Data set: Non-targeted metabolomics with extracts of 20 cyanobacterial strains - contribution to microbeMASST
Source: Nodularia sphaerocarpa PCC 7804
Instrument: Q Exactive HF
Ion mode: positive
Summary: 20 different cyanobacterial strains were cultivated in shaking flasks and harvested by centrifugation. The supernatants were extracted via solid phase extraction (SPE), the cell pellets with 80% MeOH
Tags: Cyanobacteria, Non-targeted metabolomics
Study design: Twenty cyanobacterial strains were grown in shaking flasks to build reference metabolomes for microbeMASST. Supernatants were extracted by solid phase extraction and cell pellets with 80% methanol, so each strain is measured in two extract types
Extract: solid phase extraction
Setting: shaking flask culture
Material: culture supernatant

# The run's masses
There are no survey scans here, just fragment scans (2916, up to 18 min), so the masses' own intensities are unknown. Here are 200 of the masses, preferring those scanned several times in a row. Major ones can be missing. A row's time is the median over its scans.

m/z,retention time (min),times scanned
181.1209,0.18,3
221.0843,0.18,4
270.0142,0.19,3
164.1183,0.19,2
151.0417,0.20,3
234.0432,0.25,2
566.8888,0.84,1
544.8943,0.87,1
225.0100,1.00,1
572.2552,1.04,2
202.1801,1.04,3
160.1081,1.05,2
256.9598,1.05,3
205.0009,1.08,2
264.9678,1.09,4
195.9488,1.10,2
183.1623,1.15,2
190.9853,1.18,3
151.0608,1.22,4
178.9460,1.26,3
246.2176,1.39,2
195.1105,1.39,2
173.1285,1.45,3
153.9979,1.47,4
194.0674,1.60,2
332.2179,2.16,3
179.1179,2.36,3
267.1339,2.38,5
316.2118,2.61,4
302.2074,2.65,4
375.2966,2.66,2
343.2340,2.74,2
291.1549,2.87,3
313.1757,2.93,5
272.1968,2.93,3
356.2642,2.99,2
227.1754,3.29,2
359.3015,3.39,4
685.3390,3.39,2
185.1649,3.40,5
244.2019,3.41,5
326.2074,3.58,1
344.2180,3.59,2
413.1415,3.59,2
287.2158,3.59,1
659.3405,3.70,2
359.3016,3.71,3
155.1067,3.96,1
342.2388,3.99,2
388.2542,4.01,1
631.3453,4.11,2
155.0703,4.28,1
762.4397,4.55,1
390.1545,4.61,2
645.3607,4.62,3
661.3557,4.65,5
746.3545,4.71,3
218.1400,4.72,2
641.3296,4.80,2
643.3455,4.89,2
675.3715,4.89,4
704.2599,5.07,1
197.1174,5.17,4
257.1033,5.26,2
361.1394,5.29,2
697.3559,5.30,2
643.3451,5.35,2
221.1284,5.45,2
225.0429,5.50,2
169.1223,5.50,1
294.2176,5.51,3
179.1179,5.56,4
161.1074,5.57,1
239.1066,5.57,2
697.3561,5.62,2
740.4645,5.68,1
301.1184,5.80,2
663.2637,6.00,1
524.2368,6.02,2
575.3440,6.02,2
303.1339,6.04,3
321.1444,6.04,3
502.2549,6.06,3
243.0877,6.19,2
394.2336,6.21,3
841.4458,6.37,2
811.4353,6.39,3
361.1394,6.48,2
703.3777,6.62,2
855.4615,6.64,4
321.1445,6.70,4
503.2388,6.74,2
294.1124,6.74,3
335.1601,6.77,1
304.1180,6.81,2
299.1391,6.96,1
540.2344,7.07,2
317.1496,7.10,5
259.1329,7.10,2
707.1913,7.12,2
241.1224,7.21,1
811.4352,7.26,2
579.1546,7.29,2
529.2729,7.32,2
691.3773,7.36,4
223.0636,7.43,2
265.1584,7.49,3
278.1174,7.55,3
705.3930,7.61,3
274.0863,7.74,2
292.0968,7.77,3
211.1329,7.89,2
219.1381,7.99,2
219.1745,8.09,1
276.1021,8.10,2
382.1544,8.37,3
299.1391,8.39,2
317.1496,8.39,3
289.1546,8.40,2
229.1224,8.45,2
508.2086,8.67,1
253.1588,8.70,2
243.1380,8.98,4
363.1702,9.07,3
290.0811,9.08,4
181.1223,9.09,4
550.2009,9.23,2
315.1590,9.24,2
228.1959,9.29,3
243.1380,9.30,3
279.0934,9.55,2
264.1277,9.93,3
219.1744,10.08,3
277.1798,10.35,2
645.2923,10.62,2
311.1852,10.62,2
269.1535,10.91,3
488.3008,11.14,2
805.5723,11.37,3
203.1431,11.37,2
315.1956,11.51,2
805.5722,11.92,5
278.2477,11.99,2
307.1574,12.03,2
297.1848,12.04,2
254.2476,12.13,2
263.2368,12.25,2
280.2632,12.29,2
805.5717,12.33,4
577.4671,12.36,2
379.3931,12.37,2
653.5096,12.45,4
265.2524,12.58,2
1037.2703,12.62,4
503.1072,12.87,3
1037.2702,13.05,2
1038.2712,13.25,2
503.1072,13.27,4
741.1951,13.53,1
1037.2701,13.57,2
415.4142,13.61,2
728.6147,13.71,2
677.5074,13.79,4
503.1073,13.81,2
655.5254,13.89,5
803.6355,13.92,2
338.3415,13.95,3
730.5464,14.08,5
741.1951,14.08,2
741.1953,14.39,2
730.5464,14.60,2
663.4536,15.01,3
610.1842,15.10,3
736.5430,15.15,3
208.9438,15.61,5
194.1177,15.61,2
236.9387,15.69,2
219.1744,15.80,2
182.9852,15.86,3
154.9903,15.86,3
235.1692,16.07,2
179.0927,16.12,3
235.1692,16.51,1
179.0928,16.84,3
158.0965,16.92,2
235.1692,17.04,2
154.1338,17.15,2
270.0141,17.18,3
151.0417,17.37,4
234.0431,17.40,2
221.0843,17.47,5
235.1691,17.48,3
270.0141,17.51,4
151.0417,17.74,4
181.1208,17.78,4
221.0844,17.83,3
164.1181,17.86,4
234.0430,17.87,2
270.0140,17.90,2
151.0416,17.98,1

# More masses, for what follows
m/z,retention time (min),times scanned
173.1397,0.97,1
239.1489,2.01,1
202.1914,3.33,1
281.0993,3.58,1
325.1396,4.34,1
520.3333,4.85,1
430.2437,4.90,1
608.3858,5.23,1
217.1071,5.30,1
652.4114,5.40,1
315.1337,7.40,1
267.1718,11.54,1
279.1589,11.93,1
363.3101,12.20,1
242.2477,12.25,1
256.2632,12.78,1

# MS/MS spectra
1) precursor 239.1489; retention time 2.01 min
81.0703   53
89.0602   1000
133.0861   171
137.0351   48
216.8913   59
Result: [M+H]+ of C10H22O6; best candidate, uncertain: pentaethylene glycol, OCCOCCOCCOCCOCCO. Likely class: Organooxygen compounds.
Ranked candidates for C10H22O6 [M+H]+:
pentaethylene glycol, OCCOCCOCCOCCOCCO, p=67%
none of these, p=33%
Annotated peaks:
81.0703: C6H9+
89.0602: C4H9O2+
133.0861: C6H13O3+

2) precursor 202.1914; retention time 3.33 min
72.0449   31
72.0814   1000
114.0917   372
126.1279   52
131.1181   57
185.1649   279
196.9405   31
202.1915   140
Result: Tentatively N-[4-(4-aminobutylamino)butyl]acetamide, CC(=O)NCCCCNCCCCN or a related isomer (C10H23N3O, [M+H]+). Likely class: Carboximidic acids and derivatives.
Ranked candidates for C10H23N3O [M+H]+:
N-[4-(4-aminobutylamino)butyl]acetamide, CC(=O)NCCCCNCCCCN, p=43%
none of these, p=57%
Annotated peaks:
72.0814: C4H10N+
114.0917: C6H12NO+ (C4H12N2 lost)
126.1279: C8H16N+ (C2H8N2O lost)
131.1181: C6H15N2O+ (C4H9N lost)
185.1649: C10H21N2O+ (NH3 lost)
202.1915: C10H24N3O+ precursor

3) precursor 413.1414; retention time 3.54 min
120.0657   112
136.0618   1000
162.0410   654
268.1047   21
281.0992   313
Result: Neutral formula C15H20N6O8 ([M+H]+); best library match N6-Threonylcarbamoyladenosine, SMILES CC(O)C(NC(=O)Nc1ncnc2c1ncn2C1OC(CO)C(O)C1O)C(=O)O. (Nucleosides, nucleotides, and analogues > Purine nucleosides).
Annotated peaks:
120.0657: C4H10NO3+
136.0618: C5H6N5+ protonated adenine

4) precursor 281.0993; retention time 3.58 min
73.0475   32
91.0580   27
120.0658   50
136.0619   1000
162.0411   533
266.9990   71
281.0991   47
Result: [M+H]+ of C10H12N6O4; best candidate, uncertain: 3-hydroxy-2-(7H-purin-6-ylcarbamoylamino)butanoic acid, CC(O)C(NC(=O)Nc1ncnc2nc[nH]c12)C(=O)O.
Ranked candidates for C10H12N6O4 [M+H]+:
3-hydroxy-2-(7H-purin-6-ylcarbamoylamino)butanoic acid, CC(O)C(NC(=O)Nc1ncnc2nc[nH]c12)C(=O)O, p=66%
none of these, p=34%
Annotated peaks:
120.0658: C4H10NO3+
136.0619: C5H6N5+
162.0411: C6H4N5O+
281.0991: C10H13N6O4+ precursor

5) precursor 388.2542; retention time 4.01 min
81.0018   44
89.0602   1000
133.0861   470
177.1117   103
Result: [M+NH4]+ of C16H34O9: Octaethylene glycol, OCCOCCOCCOCCOCCOCCOCCOCCO. Likely class: Organooxygen compounds.
Ranked candidates for C16H34O9 [M+NH4]+:
Octaethylene glycol, OCCOCCOCCOCCOCCOCCOCCOCCO, p=91%
none of these, p=9%
Annotated peaks:
89.0602: C4H9O2+
133.0861: C6H13O3+
177.1117: C8H17O4+

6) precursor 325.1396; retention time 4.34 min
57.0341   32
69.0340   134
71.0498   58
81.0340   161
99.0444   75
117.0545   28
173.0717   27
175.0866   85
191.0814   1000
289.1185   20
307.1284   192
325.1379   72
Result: [M+H]+ of C15H20N2O6, probably Quinoxalinedione + 2Methyl +, Cc1cc2[nH]c(=O)c(=O)n(CC(O)C(O)C(O)CO)c2cc1C. Likely class: Diazanaphthalenes.
Ranked candidates for C15H20N2O6 [M+H]+:
Quinoxalinedione + 2Methyl +, Cc1cc2[nH]c(=O)c(=O)n(CC(O)C(O)C(O)CO)c2cc1C, p=72%
none of these, p=28%
Annotated peaks:
69.0340: C4H5O+
71.0498: C4H7O+
81.0340: C5H5O+
99.0444: C5H7O2+
175.0866: C10H11N2O+
191.0814: C10H11N2O2+
325.1379: C15H21N2O6+ precursor

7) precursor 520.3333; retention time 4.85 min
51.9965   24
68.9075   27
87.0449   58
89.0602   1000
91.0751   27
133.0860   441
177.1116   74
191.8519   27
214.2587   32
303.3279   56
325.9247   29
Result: [M+NH4]+ of C22H46O12: undecaethylene glycol, OCCOCCOCCOCCOCCOCCOCCOCCOCCOCCOCCO. Likely class: Organooxygen compounds.
Ranked candidates for C22H46O12 [M+NH4]+:
undecaethylene glycol, OCCOCCOCCOCCOCCOCCOCCOCCOCCOCCOCCO, p=94%
none of these, p=6%
Annotated peaks:
87.0449: C4H7O2+
89.0602: C4H9O2+
133.0860: C6H13O3+
177.1116: C8H17O4+

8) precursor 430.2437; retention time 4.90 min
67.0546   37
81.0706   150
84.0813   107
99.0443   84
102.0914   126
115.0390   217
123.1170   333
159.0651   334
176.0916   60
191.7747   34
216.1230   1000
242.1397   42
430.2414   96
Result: [M+H]+ of C21H35NO8, probably COC(=O)CCC(=O)OCCN1C(C)(C)CC(OC(=O)CCC(=O)OC)CC1(C)C. Likely class: Carboxylic acids and derivatives.
Ranked candidates for C21H35NO8 [M+H]+:
COC(=O)CCC(=O)OCCN1C(C)(C)CC(OC(=O)CCC(=O)OC)CC1(C)C, p=77%
none of these, p=23%
Annotated peaks:
81.0706: C6H9+
84.0813: C5H10N+ tetrahydropyridinium (piperidine type)
99.0443: C5H7O2+
102.0914: C5H12NO+
115.0390: C5H7O3+
123.1170: C9H15+
159.0651: C7H11O4+
176.0916: C7H14NO4+
216.1230: C10H18NO4+
242.1397: C12H20NO4+
430.2414: C21H36NO8+ precursor

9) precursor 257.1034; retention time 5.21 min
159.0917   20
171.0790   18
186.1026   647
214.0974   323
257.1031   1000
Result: [M+H]+ of C13H12N4O2, probably Lumiflavin, Cc1cc2nc3c(O)nc(=O)nc-3n(C)c2cc1C. Likely class: Pteridines and derivatives.
Ranked candidates for C13H12N4O2 [M+H]+:
Lumiflavin, Cc1cc2nc3c(O)nc(=O)nc-3n(C)c2cc1C, p=82%
none of these, p=18%
Annotated peaks:
186.1026: C11H12N3+ (C2HNO2 lost)
214.0974: C12H12N3O+ (HNCO lost)
257.1031: C13H13N4O2+ precursor

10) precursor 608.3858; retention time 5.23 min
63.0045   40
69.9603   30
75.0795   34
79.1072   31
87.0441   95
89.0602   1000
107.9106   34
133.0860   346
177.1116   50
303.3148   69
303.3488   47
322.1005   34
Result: [M+NH4]+ of C26H54O14: HO-PEG13-OH, OCCOCCOCCOCCOCCOCCOCCOCCOCCOCCOCCOCCOCCO. Likely class: Organooxygen compounds.
Ranked candidates for C26H54O14 [M+NH4]+:
HO-PEG13-OH, OCCOCCOCCOCCOCCOCCOCCOCCOCCOCCOCCOCCOCCO, p=95%
none of these, p=5%
Annotated peaks:
87.0441: C4H7O2+
89.0602: C4H9O2+
133.0860: C6H13O3+
177.1116: C8H17O4+

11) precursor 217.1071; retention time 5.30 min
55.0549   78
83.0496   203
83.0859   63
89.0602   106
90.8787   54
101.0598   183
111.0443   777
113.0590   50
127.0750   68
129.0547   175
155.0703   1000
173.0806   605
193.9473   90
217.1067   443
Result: [M+H]+ of C10H16O5; best candidate, uncertain: Lactone G (AA-DEG), O=C1CCCCC(=O)OCCOCCO1.
Ranked candidates for C10H16O5 [M+H]+:
Lactone G (AA-DEG), O=C1CCCCC(=O)OCCOCCO1, p=61%
none of these, p=39%
Annotated peaks:
55.0549: C4H7+
83.0496: C5H7O+
83.0859: C6H11+
89.0602: C4H9O2+
101.0598: C5H9O2+
111.0443: C6H7O2+
113.0590: C6H9O2+
127.0750: C7H11O2+ (C3H6O3 lost)
129.0547: C6H9O3+ (C4H8O2 lost)
155.0703: C8H11O3+ (C2H6O2 lost)
173.0806: C8H13O4+ (C2H4O lost)
217.1067: C10H17O5+ precursor

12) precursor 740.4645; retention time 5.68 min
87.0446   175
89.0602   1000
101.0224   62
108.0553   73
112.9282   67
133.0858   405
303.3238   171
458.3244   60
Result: [M+NH4]+ of C32H66O17, probably HO-PEG16-OH, OCCOCCOCCOCCOCCOCCOCCOCCOCCOCCOCCOCCOCCOCCOCCOCCO. Likely class: Organooxygen compounds.
Ranked candidates for C32H66O17 [M+NH4]+:
HO-PEG16-OH, OCCOCCOCCOCCOCCOCCOCCOCCOCCOCCOCCOCCOCCOCCOCCOCCO, p=81%
none of these, p=19%
Annotated peaks:
87.0446: C4H7O2+
89.0602: C4H9O2+
133.0858: C6H13O3+

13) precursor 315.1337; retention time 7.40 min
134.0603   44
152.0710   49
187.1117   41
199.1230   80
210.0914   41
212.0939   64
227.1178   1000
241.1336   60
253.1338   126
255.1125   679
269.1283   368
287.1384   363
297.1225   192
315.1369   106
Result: Tentatively C=CC1=C(C)C(=O)NC1=Cc1[nH]c(C=O)c(CCC(=O)O)c1C or a related isomer (C17H18N2O4, [M+H]+). Likely class: Tetrapyrroles and derivatives.
Ranked candidates for C17H18N2O4 [M+H]+:
C=CC1=C(C)C(=O)NC1=Cc1[nH]c(C=O)c(CCC(=O)O)c1C, p=29%
C=CC1=C(C)C(=Cc2[nH]c(C=O)c(CCC(=O)O)c2C)NC1=O, p=23%
none of these, p=48%
Annotated peaks:
134.0603: C8H8NO+
152.0710: C8H10NO2+
187.1117: C13H15O+
199.1230: C13H15N2+
210.0914: C14H12NO+
227.1178: C14H15N2O+ (C3H4O3 lost)
241.1336: C15H17N2O+ (C2H2O3 lost)
253.1338: C16H17N2O+ (CH2O3 lost)
255.1125: C15H15N2O2+ (C2H4O2 lost)
269.1283: C16H17N2O2+ (CH2O2 lost)
315.1369: C17H19N2O4+ precursor

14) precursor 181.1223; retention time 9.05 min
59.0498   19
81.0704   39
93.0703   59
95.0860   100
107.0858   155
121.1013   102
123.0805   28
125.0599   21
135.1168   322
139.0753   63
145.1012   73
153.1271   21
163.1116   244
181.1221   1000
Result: [M+H]+, C11H16O2, CC1(C)CCCC2(C)OC(=O)C=C12, Dihydroactinidiolide [level 2] No standard was run, so an isomer is possible. Belongs to Organoheterocyclic compounds / Benzofurans.
Annotated peaks:
59.0498: C3H7O+
81.0704: C6H9+
93.0703: C7H9+ (C4H8O2 lost)
95.0860: C7H11+ (C4H6O2 lost)
107.0858: C8H11+ (C3H6O2 lost)
121.1013: C9H13+ (C2H4O2 lost)
123.0805: C8H11O+ (C3H6O lost)
125.0599: C7H9O2+ (C4H8 lost)
135.1168: C10H15+ (CH2O2 lost)
139.0753: C8H11O2+ (C3H6 lost)
145.1012: C11H13+ (2 H2O lost)
153.1271: C10H17O+ (CO lost)
163.1116: C11H15O+ (H2O lost)
181.1221: C11H17O2+ precursor

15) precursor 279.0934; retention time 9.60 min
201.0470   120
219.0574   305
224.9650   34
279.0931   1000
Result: [M+H]+ of C18H15OP: Triphenylphosphine oxide, O=P(c1ccccc1)(c1ccccc1)c1ccccc1.

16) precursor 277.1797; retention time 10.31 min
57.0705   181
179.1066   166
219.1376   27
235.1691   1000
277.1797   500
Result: Tentatively (2,6-ditert-butyl-4-formylphenyl) acetate, CC(=O)Oc1c(C(C)(C)C)cc(C=O)cc1C(C)(C)C or a related isomer (C17H24O3, [M+H]+).
Ranked candidates for C17H24O3 [M+H]+:
(2,6-ditert-butyl-4-formylphenyl) acetate, CC(=O)Oc1c(C(C)(C)C)cc(C=O)cc1C(C)(C)C, p=23%
(2,4-ditert-butyl-6-formylphenyl) acetate, CC(=O)Oc1c(C=O)cc(C(C)(C)C)cc1C(C)(C)C, p=5%
(3,6-ditert-butyl-2-formylphenyl) acetate, CC(=O)Oc1c(C(C)(C)C)ccc(C(C)(C)C)c1C=O, p=3%
CC(=O)OC=C1C=C(C(C)(C)C)C(=O)C(C(C)(C)C)=C1, p=3%
none of these, p=66%
Annotated peaks:
57.0705: C4H9+
179.1066: C11H15O2+ (C6H10O lost)
235.1691: C15H23O2+ (C2H2O lost)
277.1797: C17H25O3+ precursor

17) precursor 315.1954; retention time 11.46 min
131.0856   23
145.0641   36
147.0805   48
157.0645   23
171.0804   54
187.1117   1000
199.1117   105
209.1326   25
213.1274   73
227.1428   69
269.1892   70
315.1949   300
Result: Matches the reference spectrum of 1,4a-dimethyl-9-oxo-7-propan-2-yl-3,4,10,10a-tetrahydro-2H-phenanthrene-1-carboxylic acid. Formula C20H26O3, ion [M+H]+, structure CC(C)c1ccc2c(c1)C(=O)CC1C(C)(C(=O)O)CCCC21C. Class: Lipids and lipid-like molecules > Prenol lipids.
Annotated peaks:
131.0856: C10H11+
147.0805: C10H11O+
171.0804: C12H11O+
187.1117: C13H15O+
199.1117: C14H15O+
209.1326: C16H17+
213.1274: C15H17O+
227.1428: C16H19O+ (C4H8O2 lost)
315.1949: C20H27O3+ precursor

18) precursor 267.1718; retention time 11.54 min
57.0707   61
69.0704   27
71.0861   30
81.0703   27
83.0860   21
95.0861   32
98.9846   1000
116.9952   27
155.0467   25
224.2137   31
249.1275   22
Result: [M+H]+ of C12H27O4P: Tributyl phosphate, CCCCOP(=O)(OCCCC)OCCCC. Likely class: Organic phosphoric acids and derivatives.
Ranked candidates for C12H27O4P [M+H]+:
Tributyl phosphate, CCCCOP(=O)(OCCCC)OCCCC, p=90%
none of these, p=10%
Annotated peaks:
57.0707: C4H9+
98.9846: H4O4P+

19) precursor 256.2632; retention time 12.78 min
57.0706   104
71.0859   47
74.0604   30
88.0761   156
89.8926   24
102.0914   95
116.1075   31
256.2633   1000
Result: Likely Palmitamide, CCCCCCCCCCCCCCCC(N)=O or a close isomer (C16H33NO, [M+H]+). Likely class: Fatty Acyls.
Annotated peaks:
57.0706: C4H9+
71.0859: C5H11+
74.0604: C3H8NO+
88.0761: C4H10NO+
102.0914: C5H12NO+
116.1075: C6H14NO+
256.2633: C16H34NO+ precursor

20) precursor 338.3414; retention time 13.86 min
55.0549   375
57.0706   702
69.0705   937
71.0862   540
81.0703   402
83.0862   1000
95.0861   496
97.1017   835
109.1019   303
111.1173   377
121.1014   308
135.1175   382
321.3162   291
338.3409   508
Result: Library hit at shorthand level: FA 22:1 amide | C22H43NO | [M+H]+. The chain is known only by its carbons and double bonds. (fatty acid amide).
Annotated peaks:
55.0549: C4H7+
57.0706: C4H9+
69.0705: C5H9+
71.0862: C5H11+
81.0703: C6H9+
83.0862: C6H11+
95.0861: C7H11+
97.1017: C7H13+
109.1019: C8H13+
111.1173: C8H15+
121.1014: C9H13+
135.1175: C10H15+
321.3162: C22H41O+ (NH3 lost)
338.3409: C22H44NO+ precursor

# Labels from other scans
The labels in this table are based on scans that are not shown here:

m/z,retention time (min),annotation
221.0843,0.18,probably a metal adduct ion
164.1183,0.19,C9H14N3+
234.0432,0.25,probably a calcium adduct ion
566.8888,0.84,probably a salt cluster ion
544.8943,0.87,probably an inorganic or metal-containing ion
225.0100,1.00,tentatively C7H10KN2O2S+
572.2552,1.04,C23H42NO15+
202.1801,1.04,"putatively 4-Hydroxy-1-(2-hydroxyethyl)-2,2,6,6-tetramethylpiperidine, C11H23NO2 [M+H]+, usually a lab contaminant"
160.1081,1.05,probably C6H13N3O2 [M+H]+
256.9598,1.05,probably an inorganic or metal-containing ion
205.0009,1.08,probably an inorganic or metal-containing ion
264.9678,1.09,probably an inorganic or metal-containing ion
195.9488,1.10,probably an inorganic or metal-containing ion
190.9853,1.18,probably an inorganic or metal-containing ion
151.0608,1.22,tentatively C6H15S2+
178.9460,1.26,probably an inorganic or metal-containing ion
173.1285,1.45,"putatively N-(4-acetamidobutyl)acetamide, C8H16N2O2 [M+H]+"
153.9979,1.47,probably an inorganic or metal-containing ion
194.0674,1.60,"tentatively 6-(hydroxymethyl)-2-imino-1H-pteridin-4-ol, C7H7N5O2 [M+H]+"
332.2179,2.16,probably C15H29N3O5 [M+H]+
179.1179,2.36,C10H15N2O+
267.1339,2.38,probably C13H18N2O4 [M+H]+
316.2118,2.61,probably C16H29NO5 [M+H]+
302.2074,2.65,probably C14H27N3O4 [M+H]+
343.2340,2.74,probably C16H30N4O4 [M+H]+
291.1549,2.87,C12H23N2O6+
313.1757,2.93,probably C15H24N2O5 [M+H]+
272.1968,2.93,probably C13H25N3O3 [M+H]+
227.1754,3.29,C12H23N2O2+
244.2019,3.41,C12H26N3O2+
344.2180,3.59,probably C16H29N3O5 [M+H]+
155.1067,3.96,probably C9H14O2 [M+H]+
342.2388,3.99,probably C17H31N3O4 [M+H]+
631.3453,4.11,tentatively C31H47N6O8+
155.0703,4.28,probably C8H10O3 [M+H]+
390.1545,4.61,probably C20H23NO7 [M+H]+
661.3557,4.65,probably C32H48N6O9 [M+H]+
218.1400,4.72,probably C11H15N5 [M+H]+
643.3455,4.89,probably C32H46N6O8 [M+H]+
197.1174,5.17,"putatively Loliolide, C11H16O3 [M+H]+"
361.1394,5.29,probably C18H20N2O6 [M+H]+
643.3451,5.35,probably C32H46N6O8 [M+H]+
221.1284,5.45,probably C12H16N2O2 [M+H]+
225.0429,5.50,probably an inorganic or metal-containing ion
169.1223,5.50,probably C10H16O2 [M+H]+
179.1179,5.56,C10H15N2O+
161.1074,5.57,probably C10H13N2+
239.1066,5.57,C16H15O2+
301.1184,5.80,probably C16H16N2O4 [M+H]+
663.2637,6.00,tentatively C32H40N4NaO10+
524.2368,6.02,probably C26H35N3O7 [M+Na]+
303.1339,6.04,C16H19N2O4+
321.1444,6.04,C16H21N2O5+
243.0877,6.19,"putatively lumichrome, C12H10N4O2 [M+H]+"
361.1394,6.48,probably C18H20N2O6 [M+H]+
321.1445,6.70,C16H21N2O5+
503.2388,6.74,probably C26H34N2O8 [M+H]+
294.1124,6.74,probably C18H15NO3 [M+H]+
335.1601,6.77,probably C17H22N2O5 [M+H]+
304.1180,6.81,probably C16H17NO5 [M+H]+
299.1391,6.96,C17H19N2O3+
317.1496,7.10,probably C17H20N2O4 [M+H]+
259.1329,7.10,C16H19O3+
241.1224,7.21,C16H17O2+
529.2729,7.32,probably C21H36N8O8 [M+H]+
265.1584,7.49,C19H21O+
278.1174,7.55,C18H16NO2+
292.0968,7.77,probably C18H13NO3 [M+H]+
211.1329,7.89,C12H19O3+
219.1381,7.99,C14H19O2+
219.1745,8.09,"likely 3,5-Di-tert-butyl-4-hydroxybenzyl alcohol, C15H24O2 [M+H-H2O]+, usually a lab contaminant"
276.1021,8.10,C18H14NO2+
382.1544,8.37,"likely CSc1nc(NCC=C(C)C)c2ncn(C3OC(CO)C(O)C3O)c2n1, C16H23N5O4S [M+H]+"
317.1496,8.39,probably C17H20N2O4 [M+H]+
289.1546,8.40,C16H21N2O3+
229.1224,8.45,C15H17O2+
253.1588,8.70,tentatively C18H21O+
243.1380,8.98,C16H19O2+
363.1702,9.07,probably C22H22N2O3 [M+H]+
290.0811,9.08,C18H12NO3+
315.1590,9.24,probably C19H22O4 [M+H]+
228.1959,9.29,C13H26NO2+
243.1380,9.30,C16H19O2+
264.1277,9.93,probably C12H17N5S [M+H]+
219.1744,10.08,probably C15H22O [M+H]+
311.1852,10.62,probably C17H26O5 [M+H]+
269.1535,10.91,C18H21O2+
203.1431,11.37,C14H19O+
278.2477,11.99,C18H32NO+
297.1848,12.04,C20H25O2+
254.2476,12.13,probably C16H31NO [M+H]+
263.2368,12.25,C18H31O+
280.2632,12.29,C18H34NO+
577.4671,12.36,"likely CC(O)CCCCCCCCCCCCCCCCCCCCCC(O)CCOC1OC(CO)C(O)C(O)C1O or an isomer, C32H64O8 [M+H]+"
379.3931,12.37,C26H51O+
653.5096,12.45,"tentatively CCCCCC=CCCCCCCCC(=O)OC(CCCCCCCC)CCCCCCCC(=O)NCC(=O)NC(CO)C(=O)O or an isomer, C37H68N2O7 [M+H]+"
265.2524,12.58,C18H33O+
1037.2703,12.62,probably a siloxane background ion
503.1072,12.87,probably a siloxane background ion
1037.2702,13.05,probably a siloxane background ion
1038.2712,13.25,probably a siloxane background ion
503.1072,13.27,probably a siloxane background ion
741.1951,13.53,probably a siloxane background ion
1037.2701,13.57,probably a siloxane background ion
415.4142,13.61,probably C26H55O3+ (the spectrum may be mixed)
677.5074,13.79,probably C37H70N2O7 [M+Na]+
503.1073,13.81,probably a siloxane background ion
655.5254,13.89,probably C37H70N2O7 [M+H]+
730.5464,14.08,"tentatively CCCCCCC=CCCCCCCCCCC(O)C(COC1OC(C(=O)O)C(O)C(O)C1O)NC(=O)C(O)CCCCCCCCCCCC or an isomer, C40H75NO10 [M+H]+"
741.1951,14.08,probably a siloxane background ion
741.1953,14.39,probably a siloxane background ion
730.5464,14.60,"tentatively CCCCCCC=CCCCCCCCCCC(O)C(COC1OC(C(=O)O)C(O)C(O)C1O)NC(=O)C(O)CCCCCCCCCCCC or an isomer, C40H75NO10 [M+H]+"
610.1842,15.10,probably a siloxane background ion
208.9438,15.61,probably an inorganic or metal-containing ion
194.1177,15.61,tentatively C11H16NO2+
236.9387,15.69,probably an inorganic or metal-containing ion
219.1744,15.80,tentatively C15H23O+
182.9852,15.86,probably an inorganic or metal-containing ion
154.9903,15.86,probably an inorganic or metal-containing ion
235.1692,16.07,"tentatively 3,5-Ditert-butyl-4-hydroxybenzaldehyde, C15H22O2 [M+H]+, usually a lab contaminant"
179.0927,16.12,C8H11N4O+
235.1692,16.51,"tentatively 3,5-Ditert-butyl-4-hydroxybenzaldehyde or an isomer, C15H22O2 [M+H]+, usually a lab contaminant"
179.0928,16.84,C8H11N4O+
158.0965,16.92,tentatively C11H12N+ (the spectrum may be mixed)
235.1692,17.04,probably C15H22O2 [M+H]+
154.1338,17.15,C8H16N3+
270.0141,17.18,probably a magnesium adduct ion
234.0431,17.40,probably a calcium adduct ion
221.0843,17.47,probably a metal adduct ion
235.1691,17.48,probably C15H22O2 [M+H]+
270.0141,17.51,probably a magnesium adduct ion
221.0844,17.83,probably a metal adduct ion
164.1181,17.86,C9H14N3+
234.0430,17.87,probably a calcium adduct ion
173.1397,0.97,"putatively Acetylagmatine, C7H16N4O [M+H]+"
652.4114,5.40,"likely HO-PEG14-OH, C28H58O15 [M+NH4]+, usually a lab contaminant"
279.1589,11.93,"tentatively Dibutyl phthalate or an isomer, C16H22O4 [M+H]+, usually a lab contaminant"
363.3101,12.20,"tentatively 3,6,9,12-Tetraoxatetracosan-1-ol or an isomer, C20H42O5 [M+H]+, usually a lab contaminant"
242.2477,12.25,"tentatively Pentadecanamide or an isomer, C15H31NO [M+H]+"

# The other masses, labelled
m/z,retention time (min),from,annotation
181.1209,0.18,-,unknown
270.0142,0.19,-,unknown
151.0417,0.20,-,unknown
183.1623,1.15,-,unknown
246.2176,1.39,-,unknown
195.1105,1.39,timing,probably [M+Na]+ of the molecule that gives 173.1285 (putatively N-(4-acetamidobutyl)acetamide)
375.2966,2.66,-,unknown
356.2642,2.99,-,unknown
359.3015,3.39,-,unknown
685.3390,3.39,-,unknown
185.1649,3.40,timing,probably [M+H-NH3]+ of the molecule that gives 202.1914 (tentatively N-[4-(4-aminobutylamino)butyl]acetamide or an isomer)
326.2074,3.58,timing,probably [M+H-H2O]+ of the molecule that gives 344.2180 (C16H29N3O5)
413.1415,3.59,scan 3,"putatively N6-Threonylcarbamoyladenosine, C15H20N6O8 [M+H]+"
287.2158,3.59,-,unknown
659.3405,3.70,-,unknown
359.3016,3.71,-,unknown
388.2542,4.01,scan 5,"Octaethylene glycol, C16H34O9 [M+NH4]+, usually a lab contaminant"
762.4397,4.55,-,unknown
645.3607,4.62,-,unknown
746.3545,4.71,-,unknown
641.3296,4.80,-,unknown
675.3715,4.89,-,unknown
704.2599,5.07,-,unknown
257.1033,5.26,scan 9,"likely Lumiflavin, C13H12N4O2 [M+H]+"
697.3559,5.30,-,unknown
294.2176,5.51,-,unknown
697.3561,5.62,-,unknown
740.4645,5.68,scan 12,"likely HO-PEG16-OH, C32H66O17 [M+NH4]+, usually a lab contaminant"
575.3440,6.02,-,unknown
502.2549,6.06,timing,probably [M+H]+ of the molecule that gives 524.2368 (C26H35N3O7)
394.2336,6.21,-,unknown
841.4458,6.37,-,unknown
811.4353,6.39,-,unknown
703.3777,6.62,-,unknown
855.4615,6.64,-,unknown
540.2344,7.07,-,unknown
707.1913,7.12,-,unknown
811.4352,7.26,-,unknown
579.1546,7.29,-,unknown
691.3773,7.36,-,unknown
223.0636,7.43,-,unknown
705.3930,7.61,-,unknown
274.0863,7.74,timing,probably [M+H-H2O]+ of the molecule that gives 292.0968 (C18H13NO3)
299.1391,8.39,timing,probably [M+H-H2O]+ of the molecule that gives 317.1496 (C17H20N2O4)
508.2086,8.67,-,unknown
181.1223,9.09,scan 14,"putatively Dihydroactinidiolide, C11H16O2 [M+H]+"
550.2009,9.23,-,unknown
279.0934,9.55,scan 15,"likely Triphenylphosphine oxide, C18H15OP [M+H]+, usually a lab contaminant"
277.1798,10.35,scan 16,"tentatively (2,6-ditert-butyl-4-formylphenyl) acetate or an isomer, C17H24O3 [M+H]+, usually a lab contaminant"
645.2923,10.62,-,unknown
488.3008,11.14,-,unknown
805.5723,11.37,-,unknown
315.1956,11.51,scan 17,"putatively 1,4a-dimethyl-9-oxo-7-propan-2-yl-3,4,10,10a-tetrahydro-2H-phenanthrene-1-carboxylic acid, C20H26O3 [M+H]+"
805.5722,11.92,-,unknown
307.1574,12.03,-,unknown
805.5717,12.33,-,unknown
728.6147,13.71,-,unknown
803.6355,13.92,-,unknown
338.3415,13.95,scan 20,"putatively FA 22:1 amide, C22H43NO [M+H]+, usually a lab contaminant"
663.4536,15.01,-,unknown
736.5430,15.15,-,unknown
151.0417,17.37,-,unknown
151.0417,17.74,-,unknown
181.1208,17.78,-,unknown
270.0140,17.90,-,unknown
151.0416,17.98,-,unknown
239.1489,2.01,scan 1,"tentatively pentaethylene glycol, C10H22O6 [M+H]+, usually a lab contaminant"
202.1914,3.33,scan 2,"tentatively N-[4-(4-aminobutylamino)butyl]acetamide or an isomer, C10H23N3O [M+H]+"
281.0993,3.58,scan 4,"tentatively 3-hydroxy-2-(7H-purin-6-ylcarbamoylamino)butanoic acid, C10H12N6O4 [M+H]+"
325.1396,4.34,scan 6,"likely Quinoxalinedione + 2Methyl +, C15H20N2O6 [M+H]+"
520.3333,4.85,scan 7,"undecaethylene glycol, C22H46O12 [M+NH4]+, usually a lab contaminant"
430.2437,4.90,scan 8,"likely COC(=O)CCC(=O)OCCN1C(C)(C)CC(OC(=O)CCC(=O)OC)CC1(C)C, C21H35NO8 [M+H]+, usually a lab contaminant"
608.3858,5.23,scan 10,"HO-PEG13-OH, C26H54O14 [M+NH4]+, usually a lab contaminant"
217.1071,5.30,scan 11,"tentatively Lactone G (AA-DEG), C10H16O5 [M+H]+, usually a lab contaminant"
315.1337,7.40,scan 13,"tentatively C=CC1=C(C)C(=O)NC1=Cc1[nH]c(C=O)c(CCC(=O)O)c1C or an isomer, C17H18N2O4 [M+H]+"
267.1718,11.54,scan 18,"Tributyl phosphate, C12H27O4P [M+H]+, usually a lab contaminant"
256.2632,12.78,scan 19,"likely Palmitamide or an isomer, C16H33NO [M+H]+, usually a lab contaminant"

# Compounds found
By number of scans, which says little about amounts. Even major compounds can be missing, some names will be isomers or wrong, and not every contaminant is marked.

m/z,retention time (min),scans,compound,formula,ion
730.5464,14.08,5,tentatively CCCCCCC=CCCCCCCCCCC(O)C(COC1OC(C(=O)O)C(O)C(O)C1O)NC(=O)C(O)CCCCCCCCCCCC or an isomer,C40H75NO10,[M+H]+
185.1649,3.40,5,tentatively N-[4-(4-aminobutylamino)butyl]acetamide or an isomer,C10H23N3O,probably [M+H-NH3]+
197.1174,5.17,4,putatively Loliolide,C11H16O3,[M+H]+
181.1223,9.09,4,putatively Dihydroactinidiolide,C11H16O2,[M+H]+
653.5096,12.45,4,tentatively CCCCCC=CCCCCCCCC(=O)OC(CCCCCCCC)CCCCCCCC(=O)NCC(=O)NC(CO)C(=O)O or an isomer,C37H68N2O7,[M+H]+
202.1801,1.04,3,"putatively 4-Hydroxy-1-(2-hydroxyethyl)-2,2,6,6-tetramethylpiperidine, usually a lab contaminant",C11H23NO2,[M+H]+
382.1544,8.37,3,likely CSc1nc(NCC=C(C)C)c2ncn(C3OC(CO)C(O)C3O)c2n1,C16H23N5O4S,[M+H]+
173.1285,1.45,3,putatively N-(4-acetamidobutyl)acetamide,C8H16N2O2,[M+H]+
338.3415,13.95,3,"putatively FA 22:1 amide, usually a lab contaminant",C22H43NO,[M+H]+
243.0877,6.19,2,putatively lumichrome,C12H10N4O2,[M+H]+
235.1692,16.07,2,"tentatively 3,5-Ditert-butyl-4-hydroxybenzaldehyde, usually a lab contaminant",C15H22O2,[M+H]+
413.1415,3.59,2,putatively N6-Threonylcarbamoyladenosine,C15H20N6O8,[M+H]+
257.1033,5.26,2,likely Lumiflavin,C13H12N4O2,[M+H]+
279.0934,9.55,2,"likely Triphenylphosphine oxide, usually a lab contaminant",C18H15OP,[M+H]+
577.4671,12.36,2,likely CC(O)CCCCCCCCCCCCCCCCCCCCCC(O)CCOC1OC(CO)C(O)C(O)C1O or an isomer,C32H64O8,[M+H]+
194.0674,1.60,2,tentatively 6-(hydroxymethyl)-2-imino-1H-pteridin-4-ol,C7H7N5O2,[M+H]+
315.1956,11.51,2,"putatively 1,4a-dimethyl-9-oxo-7-propan-2-yl-3,4,10,10a-tetrahydro-2H-phenanthrene-1-carboxylic acid",C20H26O3,[M+H]+
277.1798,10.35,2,"tentatively (2,6-ditert-butyl-4-formylphenyl) acetate or an isomer, usually a lab contaminant",C17H24O3,[M+H]+
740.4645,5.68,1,"likely HO-PEG16-OH, usually a lab contaminant",C32H66O17,[M+NH4]+
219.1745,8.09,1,"likely 3,5-Di-tert-butyl-4-hydroxybenzyl alcohol, usually a lab contaminant",C15H24O2,[M+H-H2O]+
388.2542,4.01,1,"Octaethylene glycol, usually a lab contaminant",C16H34O9,[M+NH4]+
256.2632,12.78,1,"likely Palmitamide or an isomer, usually a lab contaminant",C16H33NO,[M+H]+
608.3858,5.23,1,"HO-PEG13-OH, usually a lab contaminant",C26H54O14,[M+NH4]+
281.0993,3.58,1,tentatively 3-hydroxy-2-(7H-purin-6-ylcarbamoylamino)butanoic acid,C10H12N6O4,[M+H]+
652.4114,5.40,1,"likely HO-PEG14-OH, usually a lab contaminant",C28H58O15,[M+NH4]+
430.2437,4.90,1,"likely COC(=O)CCC(=O)OCCN1C(C)(C)CC(OC(=O)CCC(=O)OC)CC1(C)C, usually a lab contaminant",C21H35NO8,[M+H]+
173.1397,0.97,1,putatively Acetylagmatine,C7H16N4O,[M+H]+
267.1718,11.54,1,"Tributyl phosphate, usually a lab contaminant",C12H27O4P,[M+H]+
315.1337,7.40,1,tentatively C=CC1=C(C)C(=O)NC1=Cc1[nH]c(C=O)c(CCC(=O)O)c1C or an isomer,C17H18N2O4,[M+H]+
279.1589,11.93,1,"tentatively Dibutyl phthalate or an isomer, usually a lab contaminant",C16H22O4,[M+H]+
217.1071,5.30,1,"tentatively Lactone G (AA-DEG), usually a lab contaminant",C10H16O5,[M+H]+
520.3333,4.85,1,"undecaethylene glycol, usually a lab contaminant",C22H46O12,[M+NH4]+
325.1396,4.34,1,likely Quinoxalinedione + 2Methyl +,C15H20N2O6,[M+H]+
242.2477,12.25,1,tentatively Pentadecanamide or an isomer,C15H31NO,[M+H]+
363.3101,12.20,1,"tentatively 3,6,9,12-Tetraoxatetracosan-1-ol or an isomer, usually a lab contaminant",C20H42O5,[M+H]+
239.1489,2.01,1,"tentatively pentaethylene glycol, usually a lab contaminant",C10H22O6,[M+H]+